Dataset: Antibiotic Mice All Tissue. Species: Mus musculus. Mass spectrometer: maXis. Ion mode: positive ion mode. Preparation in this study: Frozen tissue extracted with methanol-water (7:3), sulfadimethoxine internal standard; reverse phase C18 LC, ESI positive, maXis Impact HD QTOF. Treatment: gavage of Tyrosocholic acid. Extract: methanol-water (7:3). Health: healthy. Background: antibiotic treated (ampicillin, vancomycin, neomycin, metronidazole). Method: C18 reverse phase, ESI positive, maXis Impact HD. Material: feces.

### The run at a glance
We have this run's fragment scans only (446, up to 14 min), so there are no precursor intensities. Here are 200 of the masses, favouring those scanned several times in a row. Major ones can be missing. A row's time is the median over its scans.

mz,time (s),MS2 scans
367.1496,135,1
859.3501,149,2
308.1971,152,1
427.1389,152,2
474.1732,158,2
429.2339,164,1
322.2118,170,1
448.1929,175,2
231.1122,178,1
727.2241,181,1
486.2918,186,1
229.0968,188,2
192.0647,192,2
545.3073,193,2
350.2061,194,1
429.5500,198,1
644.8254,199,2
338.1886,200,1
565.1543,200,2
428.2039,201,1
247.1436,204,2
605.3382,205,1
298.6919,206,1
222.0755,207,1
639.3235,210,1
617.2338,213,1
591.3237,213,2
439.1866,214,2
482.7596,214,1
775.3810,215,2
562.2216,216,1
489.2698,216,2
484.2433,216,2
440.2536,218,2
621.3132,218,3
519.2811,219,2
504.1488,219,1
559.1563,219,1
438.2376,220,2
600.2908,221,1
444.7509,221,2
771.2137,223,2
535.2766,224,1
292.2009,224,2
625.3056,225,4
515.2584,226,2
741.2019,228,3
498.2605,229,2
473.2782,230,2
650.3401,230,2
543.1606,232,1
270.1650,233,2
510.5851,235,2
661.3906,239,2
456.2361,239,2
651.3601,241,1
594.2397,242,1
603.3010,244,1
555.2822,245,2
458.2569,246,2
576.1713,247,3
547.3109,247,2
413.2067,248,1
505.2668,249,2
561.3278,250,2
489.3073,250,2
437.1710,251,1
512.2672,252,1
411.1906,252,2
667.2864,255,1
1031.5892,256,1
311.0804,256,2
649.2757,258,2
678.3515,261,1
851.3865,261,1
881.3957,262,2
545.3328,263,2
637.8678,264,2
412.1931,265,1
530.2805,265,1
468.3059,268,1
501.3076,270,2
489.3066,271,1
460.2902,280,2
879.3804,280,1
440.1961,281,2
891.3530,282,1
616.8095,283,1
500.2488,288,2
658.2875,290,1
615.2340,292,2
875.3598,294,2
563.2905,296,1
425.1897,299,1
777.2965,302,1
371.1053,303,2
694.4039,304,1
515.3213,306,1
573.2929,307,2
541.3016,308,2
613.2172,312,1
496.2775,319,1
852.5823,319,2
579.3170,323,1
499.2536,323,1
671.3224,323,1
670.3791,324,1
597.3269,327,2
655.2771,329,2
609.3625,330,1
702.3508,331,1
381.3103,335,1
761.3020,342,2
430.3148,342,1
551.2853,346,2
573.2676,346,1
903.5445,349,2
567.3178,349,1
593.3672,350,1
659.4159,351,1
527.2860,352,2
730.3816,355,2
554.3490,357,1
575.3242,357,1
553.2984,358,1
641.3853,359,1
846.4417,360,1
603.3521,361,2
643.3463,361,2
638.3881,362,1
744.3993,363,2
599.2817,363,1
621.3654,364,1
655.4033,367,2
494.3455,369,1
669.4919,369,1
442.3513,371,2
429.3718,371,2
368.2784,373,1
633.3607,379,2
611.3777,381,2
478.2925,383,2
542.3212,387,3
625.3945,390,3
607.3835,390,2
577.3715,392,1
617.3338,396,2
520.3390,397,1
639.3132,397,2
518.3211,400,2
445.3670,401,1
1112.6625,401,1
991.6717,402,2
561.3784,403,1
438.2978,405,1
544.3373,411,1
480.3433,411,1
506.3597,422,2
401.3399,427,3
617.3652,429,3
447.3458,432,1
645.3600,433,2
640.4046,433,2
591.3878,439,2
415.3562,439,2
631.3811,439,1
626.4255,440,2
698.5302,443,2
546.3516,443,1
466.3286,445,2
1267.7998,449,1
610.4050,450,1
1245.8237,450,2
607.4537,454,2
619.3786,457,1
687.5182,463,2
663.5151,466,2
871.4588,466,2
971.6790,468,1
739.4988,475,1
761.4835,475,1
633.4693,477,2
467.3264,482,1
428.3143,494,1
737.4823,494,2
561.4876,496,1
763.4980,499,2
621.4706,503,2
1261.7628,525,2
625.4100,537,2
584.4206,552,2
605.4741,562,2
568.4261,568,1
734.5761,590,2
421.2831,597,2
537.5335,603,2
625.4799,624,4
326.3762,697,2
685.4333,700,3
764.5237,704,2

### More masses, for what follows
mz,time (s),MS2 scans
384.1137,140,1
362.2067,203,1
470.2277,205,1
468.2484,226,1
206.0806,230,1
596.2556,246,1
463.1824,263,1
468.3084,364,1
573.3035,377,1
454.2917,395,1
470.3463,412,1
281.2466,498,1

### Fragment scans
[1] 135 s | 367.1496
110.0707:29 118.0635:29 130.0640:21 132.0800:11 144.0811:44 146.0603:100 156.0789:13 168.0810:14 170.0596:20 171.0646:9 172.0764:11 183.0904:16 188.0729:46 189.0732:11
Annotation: Likely 1-beta-D-Glucopyranosyl-L-tryptophan, NC(Cc1cn(C2OC(CO)C(O)C(O)C2O)c2ccccc12)C(=O)O or a close isomer (C17H22N2O7, [M+H]+). Likely class: Nucleoside and nucleotide analogues.
Ranked candidates for C17H22N2O7 [M+H]+:
1-beta-D-Glucopyranosyl-L-tryptophan, NC(Cc1cn(C2OC(CO)C(O)C(O)C2O)c2ccccc12)C(=O)O (0.33)
Tryptophan 2-C-mannoside, NC(Cc1c(C2OC(CO)C(O)C(O)C2O)[nH]c2ccccc12)C(=O)O (0.25)
NC(Cc1c[nH]c2ccccc12)C(=O)OC1C(O)OC(CO)C(O)C1O (0.05)
O=C(O)C(Cc1c[nH]c2ccccc12)NC1OC(CO)C(O)C(O)C1O (0.03)
not listed (0.34)
Peak assignments:
118.0635 C8H8N+
130.0640 C9H8N+
132.0800 C9H10N+
144.0811 C10H10N+
146.0603 C9H8NO+
168.0810 C12H10N+
170.0596 C11H8NO+
172.0764 C11H10NO+
183.0904 C12H11N2+

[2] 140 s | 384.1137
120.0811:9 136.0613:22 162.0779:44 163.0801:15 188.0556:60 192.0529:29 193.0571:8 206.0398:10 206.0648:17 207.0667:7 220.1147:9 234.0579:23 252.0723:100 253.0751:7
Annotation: Tentative: S-N6-succinyladenosine (C14H17N5O8, [M+H]+), OCC1OC(n2cnc3c(NC(CC(=O)O)C(=O)O)ncnc32)C(O)C1O, or a close isomer. (Nucleosides, nucleotides, and analogues > Purine nucleosides).
Peak assignments:
136.0613 C5H6N5+
192.0529 C9H8N2O3+•
206.0648 C7H12NO6+
234.0579 C6H10N4O6+•
252.0723 C9H10N5O4+

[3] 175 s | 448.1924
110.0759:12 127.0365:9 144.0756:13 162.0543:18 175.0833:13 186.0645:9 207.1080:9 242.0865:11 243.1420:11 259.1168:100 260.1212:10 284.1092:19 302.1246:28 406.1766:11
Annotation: Tentatively NC1=NC2NCC(CNc3ccc(C(=O)NC(CCC(=O)O)C(=O)O)cc3)NC2C(=O)N1 (C19H25N7O6, [M+H]+). Likely class: Carboxylic acids and derivatives. This scan alone may not settle the call.
Ranked candidates for C19H25N7O6 [M+H]+:
NC1=NC2NCC(CNc3ccc(C(=O)NC(CCC(=O)O)C(=O)O)cc3)NC2C(=O)N1 (0.53)
not listed (0.47)
Peak assignments:
144.0756 C5H10N3O2+
162.0543 C9H8NO2+
207.1080 C6H15N4O4+
242.0865 C8H12N5O4+
284.1092 C9H14N7O4+
302.1246 C14H16N5O3+

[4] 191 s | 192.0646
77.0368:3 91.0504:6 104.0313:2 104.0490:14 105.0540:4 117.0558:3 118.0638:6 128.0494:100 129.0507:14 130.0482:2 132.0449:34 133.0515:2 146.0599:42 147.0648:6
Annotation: [M+H]+ of (2-oxo-2,3-dihydro-1H-indol-3-yl)acetic acid (C10H9NO3); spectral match. C1(=O)Nc2ccccc2C1CC(=O)O Ambiguous: 2-oxo-1,2,3,4-tetrahydroquinoline-4-carboxylic acid (O=C1CC(C(=O)O)c2ccccc2N1) fits too. (Organoheterocyclic compounds > Indoles and derivatives).
Peak assignments:
104.0490 C7H6N+ (C3H4O3 lost)
118.0638 C8H8N+ (C2H2O3 lost)
128.0494 C9H6N+ (CH2O2 + H2O lost)
132.0449 C8H6NO+ (C2H4O2 lost)
146.0599 C9H8NO+ (CH2O2 lost)

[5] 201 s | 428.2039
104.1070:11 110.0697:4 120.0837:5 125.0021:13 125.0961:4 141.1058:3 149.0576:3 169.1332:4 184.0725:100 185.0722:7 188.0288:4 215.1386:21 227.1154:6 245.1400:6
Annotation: Probably LPC 9:1;O2, C17H34NO9P, as [M+H]+.
Peak assignments:
104.1070 C5H14NO+
184.0725 C5H15NO4P+

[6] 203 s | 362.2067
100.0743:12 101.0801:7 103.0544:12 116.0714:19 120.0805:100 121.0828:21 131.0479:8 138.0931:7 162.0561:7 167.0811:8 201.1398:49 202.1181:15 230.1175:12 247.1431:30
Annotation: Tentatively Val-Phe-Pro, CC(C)C(N)C(=O)NC(Cc1ccccc1)C(=O)N1CCCC1C(=O)O or a related isomer (C19H27N3O4, [M+H]+). Likely class: Carboxylic acids and derivatives.
Ranked candidates for C19H27N3O4 [M+H]+:
Val-Phe-Pro, CC(C)C(N)C(=O)NC(Cc1ccccc1)C(=O)N1CCCC1C(=O)O (0.07)
Phe-Val-Pro, CC(C)C(NC(=O)C(N)Cc1ccccc1)C(=O)N1CCCC1C(=O)O (0.05)
not listed (0.88)
Peak assignments:
100.0743 C5H10NO+
103.0544 C8H7+
116.0714 C5H10NO2+
120.0805 C8H10N+
131.0479 C9H7O+
167.0811 C8H11N2O2+
202.1181 C8H16N3O3+
230.1175 C14H16NO2+
247.1431 C14H19N2O2+

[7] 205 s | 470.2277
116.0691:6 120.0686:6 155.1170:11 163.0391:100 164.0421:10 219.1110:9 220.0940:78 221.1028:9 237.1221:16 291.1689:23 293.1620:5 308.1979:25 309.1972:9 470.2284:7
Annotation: [M+H]+ of C25H31N3O6. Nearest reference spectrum Di-caffeoyl-spermidine, O=C(C=Cc1ccc(O)c(O)c1)NCCCCNCCCNC(=O)C=Cc1ccc(O)c(O)c1; the fit is partial, so an isomer is as likely.
Peak assignments:
163.0391 C9H7O3+
221.1028 C9H17O6+
291.1689 C16H23N2O3+
309.1972 C20H25N2O+
470.2284 C25H32N3O6+ (precursor)

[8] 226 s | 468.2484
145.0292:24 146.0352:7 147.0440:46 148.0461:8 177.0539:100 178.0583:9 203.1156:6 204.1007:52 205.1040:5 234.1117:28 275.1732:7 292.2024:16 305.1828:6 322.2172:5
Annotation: Tentatively COc1cc(C=CC(=O)NCCCCN(CCCN)C(=O)C=Cc2ccc(O)cc2)ccc1O or a related isomer (C26H33N3O5, [M+H]+). Likely class: Cinnamic acids and derivatives.
Ranked candidates for C26H33N3O5 [M+H]+:
COc1cc(C=CC(=O)NCCCCN(CCCN)C(=O)C=Cc2ccc(O)cc2)ccc1O (0.12)
COc1cc(C=CC(=O)NCCCCNCCCNC(=O)C=Cc2ccc(O)cc2)ccc1O (0.11)
COc1cc(C=CC(=O)N(CCCCN)CCCNC(=O)C=Cc2ccc(O)cc2)ccc1O (0.10)
COc1cc(C=CC(=O)NCCCNCCCCNC(=O)C=Cc2ccc(O)cc2)ccc1O (0.05)
not listed (0.62)
Peak assignments:
147.0440 C9H7O2+
177.0539 C10H9O3+
204.1007 C12H14NO2+
234.1117 C13H16NO3+
275.1732 C16H23N2O2+
305.1828 C17H25N2O3+
322.2172 C22H28NO+

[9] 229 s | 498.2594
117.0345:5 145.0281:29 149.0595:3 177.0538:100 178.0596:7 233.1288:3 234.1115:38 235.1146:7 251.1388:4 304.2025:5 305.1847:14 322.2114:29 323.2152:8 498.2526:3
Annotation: Putatively Di-feruloyl-spermidine (C27H35N3O6, [M+H]+): COc1cc(C=CC(=O)NCCCCNCCCNC(=O)C=Cc2ccc(O)c(OC)c2)ccc1O. Class: Benzenoids / Phenols.
Peak assignments:
145.0281 C9H5O2+
177.0538 C10H9O3+ feruloyl acylium
234.1115 C13H16NO3+
305.1847 C17H25N2O3+
322.2114 C17H28N3O3+
498.2526 C27H36N3O6+ (precursor)

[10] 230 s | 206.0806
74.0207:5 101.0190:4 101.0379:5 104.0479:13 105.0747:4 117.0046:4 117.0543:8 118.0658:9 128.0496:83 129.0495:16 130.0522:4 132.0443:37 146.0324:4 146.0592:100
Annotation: Tentatively Methyl oxindole-3-acetate, COC(=O)CC1C(=O)Nc2ccccc21 (C11H11NO3, [M+H]+). Likely class: Indoles and derivatives.
Ranked candidates for C11H11NO3 [M+H]+:
Methyl oxindole-3-acetate, COC(=O)CC1C(=O)Nc2ccccc21 (0.66)
2-(4-oxo-2,3-dihydro-1H-quinolin-2-yl)acetic acid, O=C(O)CC1CC(=O)c2ccccc2N1 (0.04)
not listed (0.30)
Peak assignments:
101.0379 C8H5+
104.0479 C7H6N+
117.0543 C5H9O3+ (C6H3N lost)
118.0658 C8H8N+ (C3H4O3 lost)
128.0496 C9H6N+ (C2H6O3 lost)
132.0443 C8H6NO+ (C3H6O2 lost)
146.0592 C9H8NO+ (C2H4O2 lost)

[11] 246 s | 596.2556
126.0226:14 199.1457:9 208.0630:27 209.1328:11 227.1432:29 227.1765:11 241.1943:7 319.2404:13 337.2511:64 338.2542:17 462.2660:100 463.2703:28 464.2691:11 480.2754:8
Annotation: Tentatively 3-Sulfocholyltaurine, CC(CCC(=O)NCCS(=O)(=O)O)C1CCC2C3C(O)CC4CC(OS(=O)(=O)O)CCC4(C)C3CC(O)C12C or a related isomer (C26H45NO10S2, [M+H]+). Likely class: Steroids and steroid derivatives.
Ranked candidates for C26H45NO10S2 [M+H]+:
3-Sulfocholyltaurine, CC(CCC(=O)NCCS(=O)(=O)O)C1CCC2C3C(O)CC4CC(OS(=O)(=O)O)CCC4(C)C3CC(O)C12C (0.40)
CC(CCC(=O)NCCS(=O)(=O)O)C1CCC2C3C(OS(=O)(=O)O)CC4CC(O)CCC4(C)C3CC(O)C12C (0.13)
CC(CCC(=O)NCCS(=O)(=O)O)C1CCC2C3C(OS(=O)(=O)O)C(O)C4CC(O)CCC4(C)C3CCC12C (0.06)
not listed (0.41)
Peak assignments:
126.0226 C2H8NO3S+
208.0630 C7H14NO4S+
209.1328 C16H17+
227.1432 C16H19O+
241.1943 C18H25+
319.2404 C24H31+
337.2511 C24H33O+
480.2754 C22H42NO10+

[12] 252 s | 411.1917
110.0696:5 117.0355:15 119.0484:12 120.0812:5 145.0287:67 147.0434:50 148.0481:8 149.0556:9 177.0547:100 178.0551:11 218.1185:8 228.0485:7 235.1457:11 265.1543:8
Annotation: Likely COc1cc(C=CC(=O)NCCCCNC(=O)C=Cc2ccc(O)cc2)ccc1O (C23H26N2O5, [M+H]+). Likely class: Cinnamic acids and derivatives.
Ranked candidates for C23H26N2O5 [M+H]+:
COc1cc(C=CC(=O)NCCCCNC(=O)C=Cc2ccc(O)cc2)ccc1O (0.76)
not listed (0.24)
Peak assignments:
119.0484 C8H7O+
120.0812 C8H10N+
145.0287 C9H5O2+
147.0434 C9H7O2+ coumaroyl acylium
149.0556 C4H9N2O4+
177.0547 C10H9O3+ feruloyl acylium
218.1185 C13H16NO2+
235.1457 C18H19+
265.1543 C14H21N2O3+

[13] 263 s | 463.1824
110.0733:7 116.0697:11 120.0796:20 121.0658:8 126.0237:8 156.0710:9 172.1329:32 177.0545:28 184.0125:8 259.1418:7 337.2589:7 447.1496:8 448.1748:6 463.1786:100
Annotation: Tentatively Diferuloyl putrescine, COc1cc(C=CC(=O)NCCCCNC(=O)C=Cc2ccc(O)c(OC)c2)ccc1O (C24H28N2O6, [M+Na]+). Another ion of the same compound would help confirm this.
Peak assignments:
116.0697 C5H10NO2+
120.0796 C8H10N+
172.1329 C9H18NO2+
177.0545 C10H9O3+
184.0125 C9H5NaO3+•
447.1496 C23H24N2NaO6+ (CH4 lost)
463.1786 C24H28N2NaO6+ (precursor)

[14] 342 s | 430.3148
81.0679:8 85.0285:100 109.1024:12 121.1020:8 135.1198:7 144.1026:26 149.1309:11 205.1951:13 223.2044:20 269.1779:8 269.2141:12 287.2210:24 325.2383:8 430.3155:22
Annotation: Lipid: CAR 16:1;O2 (C23H43NO6, [M+H]+). Only the carbons, unsaturation and extra oxygens of the chain are known.
Peak assignments:
85.0285 C4H5O2+
121.1020 C9H13+
144.1026 C7H14NO2+
149.1309 C11H17+
205.1951 C15H25+
223.2044 C15H27O+
287.2210 C16H31O4+
430.3155 C23H44NO6+ (precursor)

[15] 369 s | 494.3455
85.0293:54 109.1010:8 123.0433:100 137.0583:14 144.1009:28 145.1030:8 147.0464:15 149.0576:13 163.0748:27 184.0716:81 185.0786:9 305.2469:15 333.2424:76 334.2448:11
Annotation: Fragments are those of a acylcarnitine. Mass fits CAR 21:4;O2, C28H47NO6, as [M+H]+. Only the carbons, unsaturation and extra oxygens of the chain are known.
Peak assignments:
85.0293 C4H5O2+
109.1010 C8H13+
123.0433 C7H7O2+
137.0583 C8H9O2+
144.1009 C7H14NO2+
163.0748 C10H11O2+
305.2469 C20H33O2+
333.2424 C21H33O3+

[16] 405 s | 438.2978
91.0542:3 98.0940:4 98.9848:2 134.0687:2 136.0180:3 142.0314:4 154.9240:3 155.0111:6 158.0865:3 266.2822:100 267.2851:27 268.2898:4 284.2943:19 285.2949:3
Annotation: A weak lead: LPE O-16:1, C21H44NO6P, [M+H]+. This scan alone may not settle the call.
Peak assignments:
266.2822 C18H36N+
284.2943 C18H38NO+

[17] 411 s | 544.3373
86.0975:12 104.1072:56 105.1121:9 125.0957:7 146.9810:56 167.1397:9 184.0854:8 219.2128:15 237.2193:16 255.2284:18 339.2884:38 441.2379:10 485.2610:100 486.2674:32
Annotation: A weak lead: LPC 20:4, C28H50NO7P, [M+H]+.
Peak assignments:
104.1072 C5H14NO+
125.0957 C8H13O+
237.2193 C16H29O+
339.2884 C21H39O3+
441.2379 C23H38O6P+
485.2610 C25H42O7P+ (C3H9N lost)

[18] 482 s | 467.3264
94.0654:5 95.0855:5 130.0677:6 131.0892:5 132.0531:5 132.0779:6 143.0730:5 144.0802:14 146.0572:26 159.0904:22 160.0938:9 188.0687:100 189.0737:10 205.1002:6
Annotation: C29H42N2O3, seen as [M+H]+: FA 18:2 amide of tryptophan. Compound class: N-acyl amide.
Peak assignments:
95.0855 C7H11+
144.0802 C10H10N+
159.0904 C10H11N2+
188.0687 C11H10NO2+
205.1002 C16H13+

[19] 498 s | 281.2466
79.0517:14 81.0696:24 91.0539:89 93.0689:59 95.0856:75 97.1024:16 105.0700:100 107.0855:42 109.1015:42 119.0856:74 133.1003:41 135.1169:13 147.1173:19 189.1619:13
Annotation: A weak lead: FA 18:2, C18H32O2, [M+H]+.
Peak assignments:
81.0696 C6H9+
91.0539 C7H7+
93.0689 C7H9+
95.0856 C7H11+
105.0700 C8H9+
107.0855 C8H11+
109.1015 C8H13+
119.0856 C9H11+
133.1003 C10H13+
135.1169 C10H15+
147.1173 C11H15+

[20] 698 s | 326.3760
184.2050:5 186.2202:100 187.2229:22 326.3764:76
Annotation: Didecyl-dimethylammonium, CCCCCCCCCC[N+](C)(C)CCCCCCCCCC or a close isomer (C22H48N, [M]+). Likely class: Organonitrogen compounds.
Peak assignments:
184.2050 C12H26N+
186.2202 C12H28N+
326.3764 C22H48N+ (precursor)

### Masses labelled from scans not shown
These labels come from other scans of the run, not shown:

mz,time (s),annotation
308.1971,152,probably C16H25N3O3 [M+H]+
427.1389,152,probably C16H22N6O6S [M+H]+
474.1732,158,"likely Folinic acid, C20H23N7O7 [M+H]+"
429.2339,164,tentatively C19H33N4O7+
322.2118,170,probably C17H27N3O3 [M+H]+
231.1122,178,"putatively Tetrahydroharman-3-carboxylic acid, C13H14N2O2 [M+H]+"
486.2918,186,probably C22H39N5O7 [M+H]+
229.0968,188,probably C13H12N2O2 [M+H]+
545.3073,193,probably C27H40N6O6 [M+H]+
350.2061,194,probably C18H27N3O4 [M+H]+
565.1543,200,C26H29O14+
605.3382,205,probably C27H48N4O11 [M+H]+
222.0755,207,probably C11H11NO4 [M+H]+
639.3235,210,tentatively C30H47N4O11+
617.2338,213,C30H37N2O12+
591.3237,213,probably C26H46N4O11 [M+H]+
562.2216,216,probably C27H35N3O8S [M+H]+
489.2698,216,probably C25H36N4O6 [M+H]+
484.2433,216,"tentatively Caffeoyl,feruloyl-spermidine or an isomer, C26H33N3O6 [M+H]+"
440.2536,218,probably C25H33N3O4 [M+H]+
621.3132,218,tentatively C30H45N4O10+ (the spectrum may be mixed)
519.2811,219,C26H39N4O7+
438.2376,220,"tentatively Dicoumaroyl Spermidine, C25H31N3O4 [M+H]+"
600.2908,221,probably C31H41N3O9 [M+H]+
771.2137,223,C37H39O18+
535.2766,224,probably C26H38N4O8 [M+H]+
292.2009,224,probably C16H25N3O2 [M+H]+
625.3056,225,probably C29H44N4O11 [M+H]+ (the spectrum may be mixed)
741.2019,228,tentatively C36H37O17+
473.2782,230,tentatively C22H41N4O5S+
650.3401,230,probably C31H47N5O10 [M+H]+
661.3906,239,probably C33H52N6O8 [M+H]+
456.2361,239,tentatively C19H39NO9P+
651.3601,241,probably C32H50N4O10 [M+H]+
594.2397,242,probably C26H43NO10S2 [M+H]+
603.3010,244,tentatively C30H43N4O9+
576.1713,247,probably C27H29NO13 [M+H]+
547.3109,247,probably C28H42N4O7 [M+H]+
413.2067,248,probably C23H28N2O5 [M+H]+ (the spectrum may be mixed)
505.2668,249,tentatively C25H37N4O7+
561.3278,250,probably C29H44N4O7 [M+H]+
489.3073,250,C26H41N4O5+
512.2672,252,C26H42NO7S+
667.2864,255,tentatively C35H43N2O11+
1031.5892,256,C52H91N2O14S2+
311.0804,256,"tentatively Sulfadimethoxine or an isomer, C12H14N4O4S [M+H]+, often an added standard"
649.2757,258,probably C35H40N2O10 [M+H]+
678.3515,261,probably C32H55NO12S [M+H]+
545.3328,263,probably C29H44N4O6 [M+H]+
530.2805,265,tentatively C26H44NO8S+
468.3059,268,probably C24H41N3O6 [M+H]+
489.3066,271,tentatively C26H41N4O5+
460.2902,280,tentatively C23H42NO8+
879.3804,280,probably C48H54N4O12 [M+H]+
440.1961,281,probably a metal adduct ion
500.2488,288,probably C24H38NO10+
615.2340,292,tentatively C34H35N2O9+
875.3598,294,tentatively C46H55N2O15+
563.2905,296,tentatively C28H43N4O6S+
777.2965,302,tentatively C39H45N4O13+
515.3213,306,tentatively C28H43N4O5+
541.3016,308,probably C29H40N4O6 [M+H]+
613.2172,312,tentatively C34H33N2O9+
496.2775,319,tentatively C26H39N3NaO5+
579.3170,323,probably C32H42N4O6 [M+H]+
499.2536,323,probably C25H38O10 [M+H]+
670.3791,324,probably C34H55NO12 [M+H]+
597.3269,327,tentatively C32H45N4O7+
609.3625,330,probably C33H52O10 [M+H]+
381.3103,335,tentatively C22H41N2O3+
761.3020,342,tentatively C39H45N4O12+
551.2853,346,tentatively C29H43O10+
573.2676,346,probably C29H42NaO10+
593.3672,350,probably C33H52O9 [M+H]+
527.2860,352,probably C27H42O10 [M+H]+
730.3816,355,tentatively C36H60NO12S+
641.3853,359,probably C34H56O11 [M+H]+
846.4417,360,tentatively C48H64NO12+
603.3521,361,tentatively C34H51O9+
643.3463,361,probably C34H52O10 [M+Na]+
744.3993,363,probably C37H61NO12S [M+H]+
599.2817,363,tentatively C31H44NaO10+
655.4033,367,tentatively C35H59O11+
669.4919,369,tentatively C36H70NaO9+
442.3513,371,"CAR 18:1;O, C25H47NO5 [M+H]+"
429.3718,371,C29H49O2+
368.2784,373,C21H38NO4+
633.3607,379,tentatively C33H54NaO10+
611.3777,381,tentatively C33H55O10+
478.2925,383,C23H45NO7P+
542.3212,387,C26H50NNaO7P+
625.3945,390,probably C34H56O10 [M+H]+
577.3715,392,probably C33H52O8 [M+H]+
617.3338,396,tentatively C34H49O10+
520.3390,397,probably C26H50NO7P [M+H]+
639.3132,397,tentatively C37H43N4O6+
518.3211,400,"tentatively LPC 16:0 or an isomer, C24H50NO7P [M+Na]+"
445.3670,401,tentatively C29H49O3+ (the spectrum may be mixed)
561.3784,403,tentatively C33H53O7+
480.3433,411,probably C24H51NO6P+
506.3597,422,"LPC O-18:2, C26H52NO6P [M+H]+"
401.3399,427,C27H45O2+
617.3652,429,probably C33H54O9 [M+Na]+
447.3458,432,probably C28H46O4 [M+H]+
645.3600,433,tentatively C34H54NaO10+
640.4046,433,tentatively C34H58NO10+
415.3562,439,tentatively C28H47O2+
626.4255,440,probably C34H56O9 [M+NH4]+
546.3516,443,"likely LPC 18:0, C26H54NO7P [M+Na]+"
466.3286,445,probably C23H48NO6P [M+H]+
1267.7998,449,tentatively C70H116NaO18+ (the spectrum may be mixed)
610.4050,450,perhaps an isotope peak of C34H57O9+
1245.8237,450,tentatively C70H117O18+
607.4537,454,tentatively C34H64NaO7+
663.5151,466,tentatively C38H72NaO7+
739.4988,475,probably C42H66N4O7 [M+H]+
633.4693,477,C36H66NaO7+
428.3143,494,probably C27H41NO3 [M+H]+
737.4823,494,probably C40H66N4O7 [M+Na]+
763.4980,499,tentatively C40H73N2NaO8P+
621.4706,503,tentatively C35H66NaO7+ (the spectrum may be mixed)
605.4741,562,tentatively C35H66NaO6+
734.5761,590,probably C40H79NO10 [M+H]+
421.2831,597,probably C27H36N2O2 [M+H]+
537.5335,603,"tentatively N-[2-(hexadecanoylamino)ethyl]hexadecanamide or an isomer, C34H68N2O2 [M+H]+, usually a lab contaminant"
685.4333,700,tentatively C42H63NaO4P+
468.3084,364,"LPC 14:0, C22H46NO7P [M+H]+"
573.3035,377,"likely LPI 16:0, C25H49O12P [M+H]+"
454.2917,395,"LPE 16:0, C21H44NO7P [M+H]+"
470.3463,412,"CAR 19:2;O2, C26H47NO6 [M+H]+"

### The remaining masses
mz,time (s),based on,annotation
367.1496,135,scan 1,"likely 1-beta-D-Glucopyranosyl-L-tryptophan or an isomer, C17H22N2O7 [M+H]+"
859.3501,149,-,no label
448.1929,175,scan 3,"tentatively NC1=NC2NCC(CNc3ccc(C(=O)NC(CCC(=O)O)C(=O)O)cc3)NC2C(=O)N1, C19H25N7O6 [M+H]+"
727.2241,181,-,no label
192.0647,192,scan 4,"putatively (2-oxo-2,3-dihydro-1H-indol-3-yl)acetic acid or an isomer, C10H9NO3 [M+H]+"
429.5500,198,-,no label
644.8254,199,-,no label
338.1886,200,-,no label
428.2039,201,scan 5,"likely LPC 9:1;O2, C17H34NO9P [M+H]+"
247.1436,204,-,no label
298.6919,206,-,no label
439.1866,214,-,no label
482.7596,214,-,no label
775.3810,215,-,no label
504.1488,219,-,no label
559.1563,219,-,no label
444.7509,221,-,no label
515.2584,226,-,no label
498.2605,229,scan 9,"putatively Di-feruloyl-spermidine, C27H35N3O6 [M+H]+"
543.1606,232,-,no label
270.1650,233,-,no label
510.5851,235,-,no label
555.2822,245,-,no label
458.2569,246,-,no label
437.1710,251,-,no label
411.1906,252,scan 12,"likely COc1cc(C=CC(=O)NCCCCNC(=O)C=Cc2ccc(O)cc2)ccc1O, C23H26N2O5 [M+H]+"
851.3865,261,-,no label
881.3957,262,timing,probably [2M+H]+ of the molecule that gives 463.1824 (tentatively Diferuloyl putrescine)
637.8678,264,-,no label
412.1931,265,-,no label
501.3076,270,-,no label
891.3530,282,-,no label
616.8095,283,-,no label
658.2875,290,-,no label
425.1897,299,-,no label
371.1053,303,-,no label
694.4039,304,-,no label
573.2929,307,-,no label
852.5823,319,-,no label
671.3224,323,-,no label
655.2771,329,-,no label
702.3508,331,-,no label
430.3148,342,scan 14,"CAR 16:1;O2, C23H43NO6 [M+H]+"
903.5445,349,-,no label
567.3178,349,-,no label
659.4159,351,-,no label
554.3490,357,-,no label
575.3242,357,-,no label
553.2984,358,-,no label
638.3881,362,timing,probably [M+NH4]+ of the molecule that gives 643.3463 (C34H52O10)
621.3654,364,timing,probably [M+H]+ of the molecule that gives 643.3463 (C34H52O10)
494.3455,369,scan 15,"CAR 21:4;O2, C28H47NO6 [M+H]+"
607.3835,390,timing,probably [M+H-H2O]+ of the molecule that gives 625.3945 (C34H56O10)
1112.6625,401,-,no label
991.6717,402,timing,probably [2M+H]+ of the molecule that gives 518.3211 (tentatively LPC 16:0 or an isomer)
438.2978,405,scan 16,"tentatively LPE O-16:1, C21H44NO6P [M+H]+"
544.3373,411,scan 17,"tentatively LPC 20:4, C28H50NO7P [M+H]+"
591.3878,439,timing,probably [M+H-H2O]+ of the molecule that gives 626.4255 (C34H56O9)
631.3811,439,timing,probably [M+Na]+ of the molecule that gives 626.4255 (C34H56O9)
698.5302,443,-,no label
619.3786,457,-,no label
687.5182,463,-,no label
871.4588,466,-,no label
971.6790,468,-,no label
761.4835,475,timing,probably [M+Na]+ of the molecule that gives 739.4988 (C42H66N4O7)
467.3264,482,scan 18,"putatively FA 18:2 amide of tryptophan, C29H42N2O3 [M+H]+"
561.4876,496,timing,probably [2M+H]+ of the molecule that gives 281.2466 (tentatively FA 18:2)
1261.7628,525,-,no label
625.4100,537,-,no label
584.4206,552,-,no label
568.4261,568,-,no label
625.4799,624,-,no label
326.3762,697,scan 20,"Didecyl-dimethylammonium or an isomer, C22H48N [M]+, usually a lab contaminant"
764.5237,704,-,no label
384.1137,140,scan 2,"tentatively S-N6-succinyladenosine or an isomer, C14H17N5O8 [M+H]+"
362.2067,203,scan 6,"tentatively Val-Phe-Pro or an isomer, C19H27N3O4 [M+H]+"
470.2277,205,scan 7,"tentatively Di-caffeoyl-spermidine or an isomer, C25H31N3O6 [M+H]+"
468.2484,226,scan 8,"tentatively COc1cc(C=CC(=O)NCCCCN(CCCN)C(=O)C=Cc2ccc(O)cc2)ccc1O or an isomer, C26H33N3O5 [M+H]+"
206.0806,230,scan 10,"tentatively Methyl oxindole-3-acetate, C11H11NO3 [M+H]+"
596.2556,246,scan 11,"tentatively 3-Sulfocholyltaurine or an isomer, C26H45NO10S2 [M+H]+"
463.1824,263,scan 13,"tentatively Diferuloyl putrescine, C24H28N2O6 [M+Na]+"
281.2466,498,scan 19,"tentatively FA 18:2, C18H32O2 [M+H]+"

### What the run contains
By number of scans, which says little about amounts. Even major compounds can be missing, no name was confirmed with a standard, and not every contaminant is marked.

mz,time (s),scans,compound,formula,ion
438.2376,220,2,tentatively Dicoumaroyl Spermidine,C25H31N3O4,[M+H]+
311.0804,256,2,"tentatively Sulfadimethoxine or an isomer, often an added standard",C12H14N4O4S,[M+H]+
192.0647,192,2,"putatively (2-oxo-2,3-dihydro-1H-indol-3-yl)acetic acid or an isomer",C10H9NO3,[M+H]+
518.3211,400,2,tentatively LPC 16:0 or an isomer,C24H50NO7P,[M+Na]+
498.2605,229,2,putatively Di-feruloyl-spermidine,C27H35N3O6,[M+H]+
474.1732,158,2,likely Folinic acid,C20H23N7O7,[M+H]+
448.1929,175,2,tentatively NC1=NC2NCC(CNc3ccc(C(=O)NC(CCC(=O)O)C(=O)O)cc3)NC2C(=O)N1,C19H25N7O6,[M+H]+
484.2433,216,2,"tentatively Caffeoyl,feruloyl-spermidine or an isomer",C26H33N3O6,[M+H]+
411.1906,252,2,likely COc1cc(C=CC(=O)NCCCCNC(=O)C=Cc2ccc(O)cc2)ccc1O,C23H26N2O5,[M+H]+
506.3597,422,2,LPC O-18:2,C26H52NO6P,[M+H]+
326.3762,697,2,"Didecyl-dimethylammonium or an isomer, usually a lab contaminant",C22H48N,[M]+
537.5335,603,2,"tentatively N-[2-(hexadecanoylamino)ethyl]hexadecanamide or an isomer, usually a lab contaminant",C34H68N2O2,[M+H]+
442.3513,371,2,CAR 18:1;O,C25H47NO5,[M+H]+
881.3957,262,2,tentatively Diferuloyl putrescine,C24H28N2O6,probably [2M+H]+
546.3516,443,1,likely LPC 18:0,C26H54NO7P,[M+Na]+
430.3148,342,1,CAR 16:1;O2,C23H43NO6,[M+H]+
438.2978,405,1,tentatively LPE O-16:1,C21H44NO6P,[M+H]+
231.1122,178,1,putatively Tetrahydroharman-3-carboxylic acid,C13H14N2O2,[M+H]+
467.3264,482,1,putatively FA 18:2 amide of tryptophan,C29H42N2O3,[M+H]+
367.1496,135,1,likely 1-beta-D-Glucopyranosyl-L-tryptophan or an isomer,C17H22N2O7,[M+H]+
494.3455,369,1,CAR 21:4;O2,C28H47NO6,[M+H]+
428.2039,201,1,likely LPC 9:1;O2,C17H34NO9P,[M+H]+
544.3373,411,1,tentatively LPC 20:4,C28H50NO7P,[M+H]+
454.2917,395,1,LPE 16:0,C21H44NO7P,[M+H]+
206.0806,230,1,tentatively Methyl oxindole-3-acetate,C11H11NO3,[M+H]+
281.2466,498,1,tentatively FA 18:2,C18H32O2,[M+H]+
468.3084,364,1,LPC 14:0,C22H46NO7P,[M+H]+
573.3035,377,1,likely LPI 16:0,C25H49O12P,[M+H]+
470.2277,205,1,tentatively Di-caffeoyl-spermidine or an isomer,C25H31N3O6,[M+H]+
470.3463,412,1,CAR 19:2;O2,C26H47NO6,[M+H]+
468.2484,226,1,tentatively COc1cc(C=CC(=O)NCCCCN(CCCN)C(=O)C=Cc2ccc(O)cc2)ccc1O or an isomer,C26H33N3O5,[M+H]+
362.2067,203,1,tentatively Val-Phe-Pro or an isomer,C19H27N3O4,[M+H]+
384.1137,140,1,tentatively S-N6-succinyladenosine or an isomer,C14H17N5O8,[M+H]+
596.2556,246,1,tentatively 3-Sulfocholyltaurine or an isomer,C26H45NO10S2,[M+H]+